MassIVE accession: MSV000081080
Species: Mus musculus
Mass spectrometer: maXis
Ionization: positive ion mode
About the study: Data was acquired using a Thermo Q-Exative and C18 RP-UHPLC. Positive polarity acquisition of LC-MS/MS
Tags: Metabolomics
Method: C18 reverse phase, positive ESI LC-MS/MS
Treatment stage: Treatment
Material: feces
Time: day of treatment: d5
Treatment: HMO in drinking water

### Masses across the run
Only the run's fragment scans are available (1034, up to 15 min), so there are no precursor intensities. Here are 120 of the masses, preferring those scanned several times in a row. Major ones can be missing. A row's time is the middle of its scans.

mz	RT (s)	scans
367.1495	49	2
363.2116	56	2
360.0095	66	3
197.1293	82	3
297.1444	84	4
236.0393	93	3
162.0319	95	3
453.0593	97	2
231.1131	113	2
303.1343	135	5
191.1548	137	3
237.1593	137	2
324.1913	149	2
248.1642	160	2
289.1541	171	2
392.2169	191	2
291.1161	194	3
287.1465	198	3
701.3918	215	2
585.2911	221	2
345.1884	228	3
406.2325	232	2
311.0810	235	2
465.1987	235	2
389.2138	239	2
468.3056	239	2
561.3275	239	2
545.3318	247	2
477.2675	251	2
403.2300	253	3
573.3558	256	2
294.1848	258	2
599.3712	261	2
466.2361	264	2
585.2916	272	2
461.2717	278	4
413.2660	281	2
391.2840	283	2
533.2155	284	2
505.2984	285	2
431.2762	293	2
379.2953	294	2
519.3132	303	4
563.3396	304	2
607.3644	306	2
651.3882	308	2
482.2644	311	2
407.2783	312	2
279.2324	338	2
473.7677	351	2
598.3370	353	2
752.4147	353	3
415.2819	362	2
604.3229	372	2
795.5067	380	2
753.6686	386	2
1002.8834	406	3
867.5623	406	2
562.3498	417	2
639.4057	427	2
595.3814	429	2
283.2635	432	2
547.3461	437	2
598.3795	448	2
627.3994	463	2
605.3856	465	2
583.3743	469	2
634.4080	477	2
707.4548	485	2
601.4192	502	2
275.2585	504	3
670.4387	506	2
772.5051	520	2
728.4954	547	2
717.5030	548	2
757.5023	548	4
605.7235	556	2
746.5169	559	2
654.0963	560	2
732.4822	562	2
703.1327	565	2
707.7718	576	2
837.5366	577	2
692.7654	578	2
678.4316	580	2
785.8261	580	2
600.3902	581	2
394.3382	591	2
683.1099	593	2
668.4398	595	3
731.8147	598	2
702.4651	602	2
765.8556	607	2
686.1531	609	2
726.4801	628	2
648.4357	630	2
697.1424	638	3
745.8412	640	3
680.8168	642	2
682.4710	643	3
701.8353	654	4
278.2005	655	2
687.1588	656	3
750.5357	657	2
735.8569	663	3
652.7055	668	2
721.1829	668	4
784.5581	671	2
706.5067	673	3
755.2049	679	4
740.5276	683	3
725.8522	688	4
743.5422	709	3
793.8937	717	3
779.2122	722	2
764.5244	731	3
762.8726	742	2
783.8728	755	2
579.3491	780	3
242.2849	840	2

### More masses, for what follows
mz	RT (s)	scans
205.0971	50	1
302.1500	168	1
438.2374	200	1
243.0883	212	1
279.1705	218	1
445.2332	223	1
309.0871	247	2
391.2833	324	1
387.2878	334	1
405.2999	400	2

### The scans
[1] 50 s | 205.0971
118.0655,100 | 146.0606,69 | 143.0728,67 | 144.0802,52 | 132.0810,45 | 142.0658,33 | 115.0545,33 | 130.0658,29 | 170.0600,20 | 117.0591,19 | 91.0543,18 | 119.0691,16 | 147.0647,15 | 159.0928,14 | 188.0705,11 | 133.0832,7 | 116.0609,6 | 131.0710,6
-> Assigned ions: 146.0606 C9H8NO+, 144.0802 C10H10N+, 142.0658 C10H8N+, 132.0810 C9H10N+, 118.0655 C8H8N+, 115.0545 C9H7+. C11H12N2O2, seen as [M+H]+. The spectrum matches Tryptophan, NC(Cc1c[nH]c2ccccc12)C(=O)O (MSI level 2). Regioisomers cannot be ruled out by MS2. Class: Organoheterocyclic compounds / Indoles and derivatives.

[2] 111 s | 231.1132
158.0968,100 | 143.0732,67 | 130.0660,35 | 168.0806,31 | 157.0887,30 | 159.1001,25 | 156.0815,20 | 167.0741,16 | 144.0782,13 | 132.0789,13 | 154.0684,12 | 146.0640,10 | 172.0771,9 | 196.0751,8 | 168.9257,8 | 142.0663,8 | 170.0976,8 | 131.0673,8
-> [M+H]+ of C13H14N2O2. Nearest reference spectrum Tetrahydroharman-3-carboxylic acid, CC1NC(C(=O)O)Cc2c1[nH]c1ccccc21; the fit is partial, so an isomer is as likely. Class: Alkaloids and derivatives / Harmala alkaloids.

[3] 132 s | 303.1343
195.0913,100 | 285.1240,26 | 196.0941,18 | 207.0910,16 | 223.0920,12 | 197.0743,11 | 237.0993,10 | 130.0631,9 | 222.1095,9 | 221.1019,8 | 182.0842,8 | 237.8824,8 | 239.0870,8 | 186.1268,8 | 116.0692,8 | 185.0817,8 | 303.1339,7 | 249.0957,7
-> Assigned ions: 285.1240 C16H17N2O3+, 207.0910 C14H11N2+, 195.0913 C13H11N2+, 185.0817 C9H13O4+. C16H19N2O4+; most likely C16H18N2O4 as [M+H]+. No structure assigned.
Structure candidates for C16H18N2O4 [M+H]+, most likely first:
- Aspergillspin B, OCC(O)C(O)CC(O)c1nccc2c1[nH]c1ccccc12: 0.39
- CC(O)C(=O)Nc1c2c(nc3ccccc13)CC(O)CC2O (in silico): 0.03
- not listed: 0.58

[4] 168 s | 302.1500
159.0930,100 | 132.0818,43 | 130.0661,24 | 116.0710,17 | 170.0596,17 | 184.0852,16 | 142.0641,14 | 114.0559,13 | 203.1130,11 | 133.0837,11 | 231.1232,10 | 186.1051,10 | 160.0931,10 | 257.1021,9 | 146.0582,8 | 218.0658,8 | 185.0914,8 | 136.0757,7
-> trp-pro, NC(Cc1c[nH]c2ccccc12)C(=O)N1CCCC1C(=O)O or a close isomer (C16H19N3O3, [M+H]+). Class: Carboxylic acids and derivatives.

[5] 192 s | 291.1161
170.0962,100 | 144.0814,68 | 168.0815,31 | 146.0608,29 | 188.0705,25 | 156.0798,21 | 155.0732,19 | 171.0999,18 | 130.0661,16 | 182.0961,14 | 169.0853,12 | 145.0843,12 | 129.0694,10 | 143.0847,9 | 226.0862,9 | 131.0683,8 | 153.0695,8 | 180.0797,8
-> C15H19N2O2S+; most likely C15H18N2O2S as [M+H]+. No structure assigned.
Structure candidates for C15H18N2O2S [M+H]+, most likely first:
- CSCCC1NC(C(=O)O)Cc2c1[nH]c1ccccc21 (in silico): 0.18
- not listed: 0.82

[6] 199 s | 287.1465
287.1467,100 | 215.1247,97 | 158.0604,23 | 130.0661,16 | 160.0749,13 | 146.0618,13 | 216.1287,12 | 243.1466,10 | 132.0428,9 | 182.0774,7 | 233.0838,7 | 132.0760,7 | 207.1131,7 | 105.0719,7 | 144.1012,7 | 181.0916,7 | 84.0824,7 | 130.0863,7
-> C12H24NaO6+; most likely C12H24O6 as [M+Na]+. No structure assigned. Class: Carboxylic acids and derivatives. This scan alone may not settle the call.
Structure candidates for C12H24O6 [M+Na]+, most likely first:
- 3-[2-[2-(2-propoxyethoxy)ethoxy]ethoxy]propanoic acid, CCCOCCOCCOCCOCCC(=O)O: 0.24
- CC(O)COC(C)COC(C)COC(C)C(=O)O (in silico): 0.05
- not listed: 0.71

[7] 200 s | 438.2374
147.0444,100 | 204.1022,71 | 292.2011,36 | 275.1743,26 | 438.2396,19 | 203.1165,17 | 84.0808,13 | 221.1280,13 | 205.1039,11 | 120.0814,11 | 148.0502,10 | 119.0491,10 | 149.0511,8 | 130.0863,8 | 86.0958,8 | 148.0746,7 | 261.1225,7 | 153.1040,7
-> Assigned product ions: 292.2011 C16H26N3O2+, 221.1280 C12H17N2O2+, 204.1022 C12H14NO2+, 147.0444 C9H7O2+, 120.0814 C8H10N+, 84.0808 C5H10N+. Tentatively Dicoumaroyl Spermidine, O=C(C=Cc1ccc(O)cc1)NCCCCNCCCNC(=O)C=Cc1ccc(O)cc1 (C25H31N3O4, [M+H]+). Class: Benzene and substituted derivatives.
Structure candidates for C25H31N3O4 [M+H]+, most likely first:
- Dicoumaroyl Spermidine, O=C(C=Cc1ccc(O)cc1)NCCCCNCCCNC(=O)C=Cc1ccc(O)cc1: 0.70
- O=C1CC(c2ccc(O)cc2)NCCCN(C(=O)C=Cc2ccc(O)cc2)CCCCN1: 0.07
- not listed: 0.23

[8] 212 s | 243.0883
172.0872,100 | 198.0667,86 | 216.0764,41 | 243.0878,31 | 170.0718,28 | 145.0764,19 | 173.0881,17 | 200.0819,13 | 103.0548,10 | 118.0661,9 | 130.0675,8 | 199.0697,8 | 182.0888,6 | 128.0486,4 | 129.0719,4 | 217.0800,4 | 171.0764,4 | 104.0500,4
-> Putatively lumichrome (C12H10N4O2, [M+H]+): Cc1cc2nc3[nH]c(=O)[nH]c(=O)c3nc2cc1C. Class: Pteridines and derivatives.

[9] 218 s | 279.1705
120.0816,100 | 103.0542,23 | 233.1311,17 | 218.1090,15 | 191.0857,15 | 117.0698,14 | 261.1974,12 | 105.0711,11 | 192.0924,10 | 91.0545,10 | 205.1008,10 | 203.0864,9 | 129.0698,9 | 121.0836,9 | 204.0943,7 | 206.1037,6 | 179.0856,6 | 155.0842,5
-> Fragment formulas: 120.0816 C8H10N+, 117.0698 C9H9+, 103.0542 C8H7+. [M+H]+ of C15H22N2O3; a weak lead is Phenylalanylisoleucine, CCC(C)C(NC(=O)C(N)Cc1ccccc1)C(=O)O or something close to it. Class: Carboxylic acids and derivatives.

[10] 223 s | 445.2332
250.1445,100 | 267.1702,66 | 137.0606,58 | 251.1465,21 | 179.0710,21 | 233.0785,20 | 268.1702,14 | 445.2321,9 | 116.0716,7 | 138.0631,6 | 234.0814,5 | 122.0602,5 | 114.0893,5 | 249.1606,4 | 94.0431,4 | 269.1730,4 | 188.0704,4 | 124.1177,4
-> Tentatively JBIR-94, COc1cc(CCC(=O)NCCCCNC(=O)CCc2ccc(O)c(OC)c2)ccc1O (C24H32N2O6, [M+H]+). Class: Phenols.
Structure candidates for C24H32N2O6 [M+H]+, most likely first:
- JBIR-94, COc1cc(CCC(=O)NCCCCNC(=O)CCc2ccc(O)c(OC)c2)ccc1O: 0.58
- COc1ccc(CCC(=O)NCCCCNC(=O)CCc2ccc(OC)c(O)c2)cc1O (in silico): 0.03
- not listed: 0.39

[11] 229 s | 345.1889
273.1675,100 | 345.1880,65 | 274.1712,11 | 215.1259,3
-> C15H30NaO7+; most likely C15H30O7 as [M+Na]+. No structure assigned.
Structure candidates for C15H30O7 [M+Na]+, most likely first:
- CC(O)COC(C)COC(C)COC(C)COCCC(=O)O: 0.22
- CC(O)COC(C)COC(C)COC(C)COC(C)C(=O)O (in silico): 0.12
- CCCCOCCOCCOCCOCCOCCC(=O)O: 0.07
- not listed: 0.59

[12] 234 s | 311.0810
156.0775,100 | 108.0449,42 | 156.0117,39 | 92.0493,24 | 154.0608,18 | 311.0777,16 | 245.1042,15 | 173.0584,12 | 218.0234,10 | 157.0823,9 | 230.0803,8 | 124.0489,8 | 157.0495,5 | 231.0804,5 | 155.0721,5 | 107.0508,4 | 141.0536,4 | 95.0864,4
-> Likely Sulfadimethoxine, COc1cc(NS(=O)(=O)c2ccc(N)cc2)nc(OC)n1 (C12H14N4O4S, [M+H]+). Class: Benzene and substituted derivatives.
Structure candidates for C12H14N4O4S [M+H]+, most likely first:
- Sulfadimethoxine, COc1cc(NS(=O)(=O)c2ccc(N)cc2)nc(OC)n1: 0.76
- sulphamoprine, COc1cc(OC)nc(NS(=O)(=O)c2ccc(N)cc2)n1: 0.09
- Sulfadoxine, COc1ncnc(NS(=O)(=O)c2ccc(N)cc2)c1OC: 0.05
- not listed: 0.10

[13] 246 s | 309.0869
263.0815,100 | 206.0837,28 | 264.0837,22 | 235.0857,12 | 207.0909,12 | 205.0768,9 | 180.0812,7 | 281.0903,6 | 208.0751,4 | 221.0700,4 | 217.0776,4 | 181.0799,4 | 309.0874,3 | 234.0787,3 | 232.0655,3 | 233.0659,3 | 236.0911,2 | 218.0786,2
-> Fragment formulas: 263.0815 C16H11N2O2+, 235.0857 C15H11N2O+, 207.0909 C14H11N2+. Likely Flazin, O=C(O)c1cc2c([nH]c3ccccc32)c(-c2ccc(CO)o2)n1 (C17H12N2O4, [M+H]+). Class: Harmala alkaloids.
Structure candidates for C17H12N2O4 [M+H]+, most likely first:
- Flazin, O=C(O)c1cc2c([nH]c3ccccc32)c(-c2ccc(CO)o2)n1: 0.80
- not listed: 0.20

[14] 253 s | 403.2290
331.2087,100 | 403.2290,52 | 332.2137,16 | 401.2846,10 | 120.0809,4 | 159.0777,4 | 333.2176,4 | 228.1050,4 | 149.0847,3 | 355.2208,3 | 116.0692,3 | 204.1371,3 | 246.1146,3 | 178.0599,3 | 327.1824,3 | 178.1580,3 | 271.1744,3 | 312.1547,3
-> C18H36NaO8+; most likely C18H36O8 as [M+Na]+. No structure assigned. This scan alone may not settle the call.
Structure candidates for C18H36O8 [M+Na]+, most likely first:
- CCC(C)COCCOCCOCCOCCOCCOCCC(=O)O: 0.20
- CC(O)COC(C)COC(C)COC(C)COC(C)COCCC(=O)O: 0.19
- CCCCCOCCOCCOCCOCCOCCOCCC(=O)O: 0.04
- not listed: 0.57

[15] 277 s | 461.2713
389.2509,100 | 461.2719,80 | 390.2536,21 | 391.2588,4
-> C21H42NaO9+; most likely C21H42O9 as [M+Na]+. No structure assigned.
Structure candidates for C21H42O9 [M+Na]+, most likely first:
- CC(O)COC(C)COC(C)COC(C)COC(C)COC(C)COCCC(=O)O: 0.24
- CC(O)COC(C)COC(C)COC(C)COC(C)COC(C)COC(C)C(=O)O (in silico): 0.11
- not listed: 0.65

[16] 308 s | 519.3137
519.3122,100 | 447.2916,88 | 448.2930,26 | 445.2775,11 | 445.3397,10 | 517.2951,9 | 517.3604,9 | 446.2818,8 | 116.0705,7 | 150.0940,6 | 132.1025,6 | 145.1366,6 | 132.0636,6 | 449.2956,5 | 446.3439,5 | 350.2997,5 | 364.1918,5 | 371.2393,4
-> C24H48NaO10+; most likely C24H48O10 as [M+Na]+. No structure assigned. Class: Carboxylic acids and derivatives. This scan alone may not settle the call.
Structure candidates for C24H48O10 [M+Na]+, most likely first:
- CC(O)COC(C)COC(C)COC(C)COC(C)COC(C)COC(C)COCCC(=O)O: 0.16
- CC(O)COC(C)COC(C)COC(C)COC(C)COC(C)COC(C)COC(C)C(=O)O (in silico): 0.03
- not listed: 0.81

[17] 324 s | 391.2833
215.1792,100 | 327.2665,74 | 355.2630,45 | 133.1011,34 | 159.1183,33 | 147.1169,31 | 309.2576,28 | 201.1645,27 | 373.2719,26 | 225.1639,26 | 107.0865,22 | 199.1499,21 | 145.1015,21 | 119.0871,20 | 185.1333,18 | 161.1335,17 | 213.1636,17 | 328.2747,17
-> [M+H]+, C24H38O4, CC(CCC(=O)O)C1CCC2C3CCC4CC(O)CCC4(C)C3CC(=O)C12C, 12-Ketolithocholic acid [level 2]. Belongs to Lipids and lipid-like molecules / Steroids and steroid derivatives.

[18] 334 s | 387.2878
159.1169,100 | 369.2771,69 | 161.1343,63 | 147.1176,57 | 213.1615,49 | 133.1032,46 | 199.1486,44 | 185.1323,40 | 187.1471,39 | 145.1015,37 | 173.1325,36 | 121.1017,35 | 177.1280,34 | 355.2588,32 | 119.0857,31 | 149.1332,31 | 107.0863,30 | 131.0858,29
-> Likely COC(=O)CCC(C)C1CCC2C3C(O)C(O)C4CC(O)CCC4(C)C3CCC12C or a close isomer (C25H42O5, [M+H-2H2O]+). Class: Steroids and steroid derivatives.
Structure candidates, most likely first:
- COC(=O)CCC(C)C1CCC2C3C(O)C(O)C4CC(O)CCC4(C)C3CCC12C as [M+H-2H2O]+: 0.22
- COC(=O)CCC(C)C1CCC2C3C(O)CC4(O)CC(O)CCC4(C)C3CCC12C as [M+H-2H2O]+: 0.08
- COC(=O)CCC(C)C1CCC2C3CC(=O)C4CC(O)CCC4(C)C3CCC12C as [M+H-H2O]+: 0.04
- not listed: 0.66

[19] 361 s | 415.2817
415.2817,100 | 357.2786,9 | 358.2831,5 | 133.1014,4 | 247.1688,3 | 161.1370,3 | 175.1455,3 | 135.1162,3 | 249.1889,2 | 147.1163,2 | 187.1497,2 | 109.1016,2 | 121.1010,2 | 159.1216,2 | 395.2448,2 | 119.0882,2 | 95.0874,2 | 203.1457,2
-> Deoxycholic acid, CC(CCC(=O)O)C1CCC2C3CCC4CC(O)CCC4(C)C3CC(O)C12C or a close isomer (C24H40O4, [M+Na]+). Class: Steroids and steroid derivatives.
Structure candidates for C24H40O4 [M+Na]+, most likely first:
- Deoxycholic acid, CC(CCC(=O)O)C1CCC2C3CCC4CC(O)CCC4(C)C3CC(O)C12C: 0.48
- Isodeoxycholic acid, CC(CCC(=O)O)C1CCC2C3C(O)CC4CCCCC4(C)C3CC(O)C12C: 0.12
- CC(CCC(=O)O)C1CCC2C3CCC4CC(O)CCC4(C)C3C(O)CC12C: 0.09
- 1beta,3alpha-Dihydroxy-5beta-cholan-24-oic Acid, CC(CCC(=O)O)C1CCC2C3CCC4CC(O)CC(O)C4(C)C3CCC12C: 0.07
- CC(CCC(=O)O)C1CC(O)C2C3CCC4CC(O)CCC4(C)C3CCC12C: 0.05
- not listed: 0.19

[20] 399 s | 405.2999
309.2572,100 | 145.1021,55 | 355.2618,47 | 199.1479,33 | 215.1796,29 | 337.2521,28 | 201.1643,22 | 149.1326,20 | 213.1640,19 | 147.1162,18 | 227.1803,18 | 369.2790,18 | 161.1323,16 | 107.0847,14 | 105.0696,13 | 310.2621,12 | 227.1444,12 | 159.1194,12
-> Putatively methyl (3alpha)-3-hydroxy-12-oxocholan-24-oate (C25H40O4, [M+H]+): COC(=O)CCC(C)C1CCC2C3CCC4CC(O)CCC4(C)C3CC(=O)C12C A positional isomer or stereoisomer could give the same spectrum. Compound class: Steroids and steroid derivatives.

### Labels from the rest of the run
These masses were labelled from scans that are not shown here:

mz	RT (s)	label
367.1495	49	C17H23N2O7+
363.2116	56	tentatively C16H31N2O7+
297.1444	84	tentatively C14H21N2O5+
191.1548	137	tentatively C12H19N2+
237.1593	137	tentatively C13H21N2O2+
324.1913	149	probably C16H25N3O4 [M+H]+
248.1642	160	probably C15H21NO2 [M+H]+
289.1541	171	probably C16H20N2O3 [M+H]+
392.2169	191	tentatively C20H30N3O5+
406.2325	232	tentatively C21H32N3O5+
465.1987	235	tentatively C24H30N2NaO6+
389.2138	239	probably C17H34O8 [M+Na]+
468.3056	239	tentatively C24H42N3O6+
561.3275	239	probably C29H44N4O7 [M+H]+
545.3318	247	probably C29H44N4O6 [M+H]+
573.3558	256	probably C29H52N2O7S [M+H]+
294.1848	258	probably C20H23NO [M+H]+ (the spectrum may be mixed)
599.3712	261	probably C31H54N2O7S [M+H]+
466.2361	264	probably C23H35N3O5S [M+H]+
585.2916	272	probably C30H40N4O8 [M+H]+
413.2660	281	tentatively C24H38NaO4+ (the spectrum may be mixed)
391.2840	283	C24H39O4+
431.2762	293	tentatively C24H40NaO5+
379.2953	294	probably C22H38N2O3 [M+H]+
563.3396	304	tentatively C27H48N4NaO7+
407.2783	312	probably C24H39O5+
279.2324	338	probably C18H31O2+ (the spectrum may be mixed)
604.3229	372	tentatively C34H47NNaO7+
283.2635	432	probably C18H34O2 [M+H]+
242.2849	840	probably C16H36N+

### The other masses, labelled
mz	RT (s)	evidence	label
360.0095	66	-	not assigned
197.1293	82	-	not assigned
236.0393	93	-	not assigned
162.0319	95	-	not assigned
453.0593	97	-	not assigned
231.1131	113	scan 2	tentatively Tetrahydroharman-3-carboxylic acid or an isomer, C13H14N2O2 [M+H]+
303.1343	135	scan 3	probably C16H18N2O4 [M+H]+
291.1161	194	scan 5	probably C15H18N2O2S [M+H]+
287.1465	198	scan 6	probably C12H24O6 [M+Na]+
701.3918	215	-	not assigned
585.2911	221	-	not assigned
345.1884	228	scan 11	probably C15H30O7 [M+Na]+
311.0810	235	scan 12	likely Sulfadimethoxine, C12H14N4O4S [M+H]+, often an added standard
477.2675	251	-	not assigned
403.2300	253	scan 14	probably C18H36O8 [M+Na]+
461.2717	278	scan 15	probably C21H42O9 [M+Na]+
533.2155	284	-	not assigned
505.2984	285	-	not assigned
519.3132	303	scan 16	probably C24H48O10 [M+Na]+
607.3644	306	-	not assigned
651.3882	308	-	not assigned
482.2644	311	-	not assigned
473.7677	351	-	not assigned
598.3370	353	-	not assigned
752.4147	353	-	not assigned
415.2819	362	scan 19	Deoxycholic acid or an isomer, C24H40O4 [M+Na]+
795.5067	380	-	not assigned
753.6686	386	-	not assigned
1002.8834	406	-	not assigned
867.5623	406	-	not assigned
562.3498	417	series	probably a PEG-type polymer or detergent, in a series with steps of C2H4O
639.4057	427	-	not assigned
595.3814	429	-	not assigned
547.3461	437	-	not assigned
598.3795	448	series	probably a PEG-type polymer or detergent, in a series with steps of C2H4O
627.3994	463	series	probably a PEG-type polymer or detergent, in a series with steps of C2H4O
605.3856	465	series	probably a PEG-type polymer or detergent, in a series with steps of C2H4O
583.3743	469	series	probably a PEG-type polymer or detergent, in a series with steps of C2H4O
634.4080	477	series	probably a PEG-type polymer or detergent, in a series with steps of C2H4O
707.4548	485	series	probably a PEG-type polymer or detergent, in a series with steps of C2H4O
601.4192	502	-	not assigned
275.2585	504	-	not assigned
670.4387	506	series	probably a PEG-type polymer or detergent, in a series with steps of C2H4O
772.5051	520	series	probably a PEG-type polymer or detergent, in a series with steps of C2H4O
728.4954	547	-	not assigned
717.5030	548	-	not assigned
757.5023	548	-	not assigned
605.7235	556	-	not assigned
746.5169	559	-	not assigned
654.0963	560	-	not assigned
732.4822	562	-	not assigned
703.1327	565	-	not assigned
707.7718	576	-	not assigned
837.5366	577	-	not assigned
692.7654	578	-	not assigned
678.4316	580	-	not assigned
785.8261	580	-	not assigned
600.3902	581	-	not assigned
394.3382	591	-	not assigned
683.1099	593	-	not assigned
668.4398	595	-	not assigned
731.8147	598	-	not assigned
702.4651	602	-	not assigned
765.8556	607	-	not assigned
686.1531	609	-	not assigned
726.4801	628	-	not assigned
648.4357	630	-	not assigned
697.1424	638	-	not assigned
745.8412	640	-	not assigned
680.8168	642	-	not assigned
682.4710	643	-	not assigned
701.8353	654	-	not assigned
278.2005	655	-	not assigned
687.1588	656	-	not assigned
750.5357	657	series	probably a PEG-type polymer or detergent, in a series with steps of C2H4O
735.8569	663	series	probably a PEG-type polymer or detergent, in a series with steps of C2H4O
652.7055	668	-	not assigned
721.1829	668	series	probably a PEG-type polymer or detergent, in a series with steps of C2H4O
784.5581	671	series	probably a PEG-type polymer or detergent, in a series with steps of C2H4O
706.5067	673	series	probably a PEG-type polymer or detergent, in a series with steps of C2H4O
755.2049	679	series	probably a PEG-type polymer or detergent, in a series with steps of C2H4O
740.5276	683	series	probably a PEG-type polymer or detergent, in a series with steps of C2H4O
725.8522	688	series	probably a PEG-type polymer or detergent, in a series with steps of C2H4O
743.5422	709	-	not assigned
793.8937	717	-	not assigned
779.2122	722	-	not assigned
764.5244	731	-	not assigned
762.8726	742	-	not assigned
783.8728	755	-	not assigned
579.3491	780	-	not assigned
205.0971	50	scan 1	putatively Tryptophan, C11H12N2O2 [M+H]+
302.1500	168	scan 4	trp-pro or an isomer, C16H19N3O3 [M+H]+
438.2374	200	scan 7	tentatively Dicoumaroyl Spermidine, C25H31N3O4 [M+H]+
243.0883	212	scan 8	putatively lumichrome, C12H10N4O2 [M+H]+
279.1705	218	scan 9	tentatively Phenylalanylisoleucine or an isomer, C15H22N2O3 [M+H]+
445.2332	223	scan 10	tentatively JBIR-94, C24H32N2O6 [M+H]+
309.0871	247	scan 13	likely Flazin, C17H12N2O4 [M+H]+
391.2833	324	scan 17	putatively 12-Ketolithocholic acid, C24H38O4 [M+H]+
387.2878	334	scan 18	likely COC(=O)CCC(C)C1CCC2C3C(O)C(O)C4CC(O)CCC4(C)C3CCC12C or an isomer, C25H42O5 [M+H-2H2O]+
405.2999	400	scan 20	putatively methyl (3alpha)-3-hydroxy-12-oxocholan-24-oate, C25H40O4 [M+H]+

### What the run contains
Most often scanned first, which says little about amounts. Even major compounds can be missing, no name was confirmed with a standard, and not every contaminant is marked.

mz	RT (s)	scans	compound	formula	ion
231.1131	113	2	tentatively Tetrahydroharman-3-carboxylic acid or an isomer	C13H14N2O2	[M+H]+
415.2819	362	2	Deoxycholic acid or an isomer	C24H40O4	[M+Na]+
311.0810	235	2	likely Sulfadimethoxine, often an added standard	C12H14N4O4S	[M+H]+
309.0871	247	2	likely Flazin	C17H12N2O4	[M+H]+
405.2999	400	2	putatively methyl (3alpha)-3-hydroxy-12-oxocholan-24-oate	C25H40O4	[M+H]+
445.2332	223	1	tentatively JBIR-94	C24H32N2O6	[M+H]+
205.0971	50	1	putatively Tryptophan	C11H12N2O2	[M+H]+
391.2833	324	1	putatively 12-Ketolithocholic acid	C24H38O4	[M+H]+
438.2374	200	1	tentatively Dicoumaroyl Spermidine	C25H31N3O4	[M+H]+
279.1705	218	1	tentatively Phenylalanylisoleucine or an isomer	C15H22N2O3	[M+H]+
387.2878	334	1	likely COC(=O)CCC(C)C1CCC2C3C(O)C(O)C4CC(O)CCC4(C)C3CCC12C or an isomer	C25H42O5	[M+H-2H2O]+
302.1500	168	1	trp-pro or an isomer	C16H19N3O3	[M+H]+
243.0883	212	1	putatively lumichrome	C12H10N4O2	[M+H]+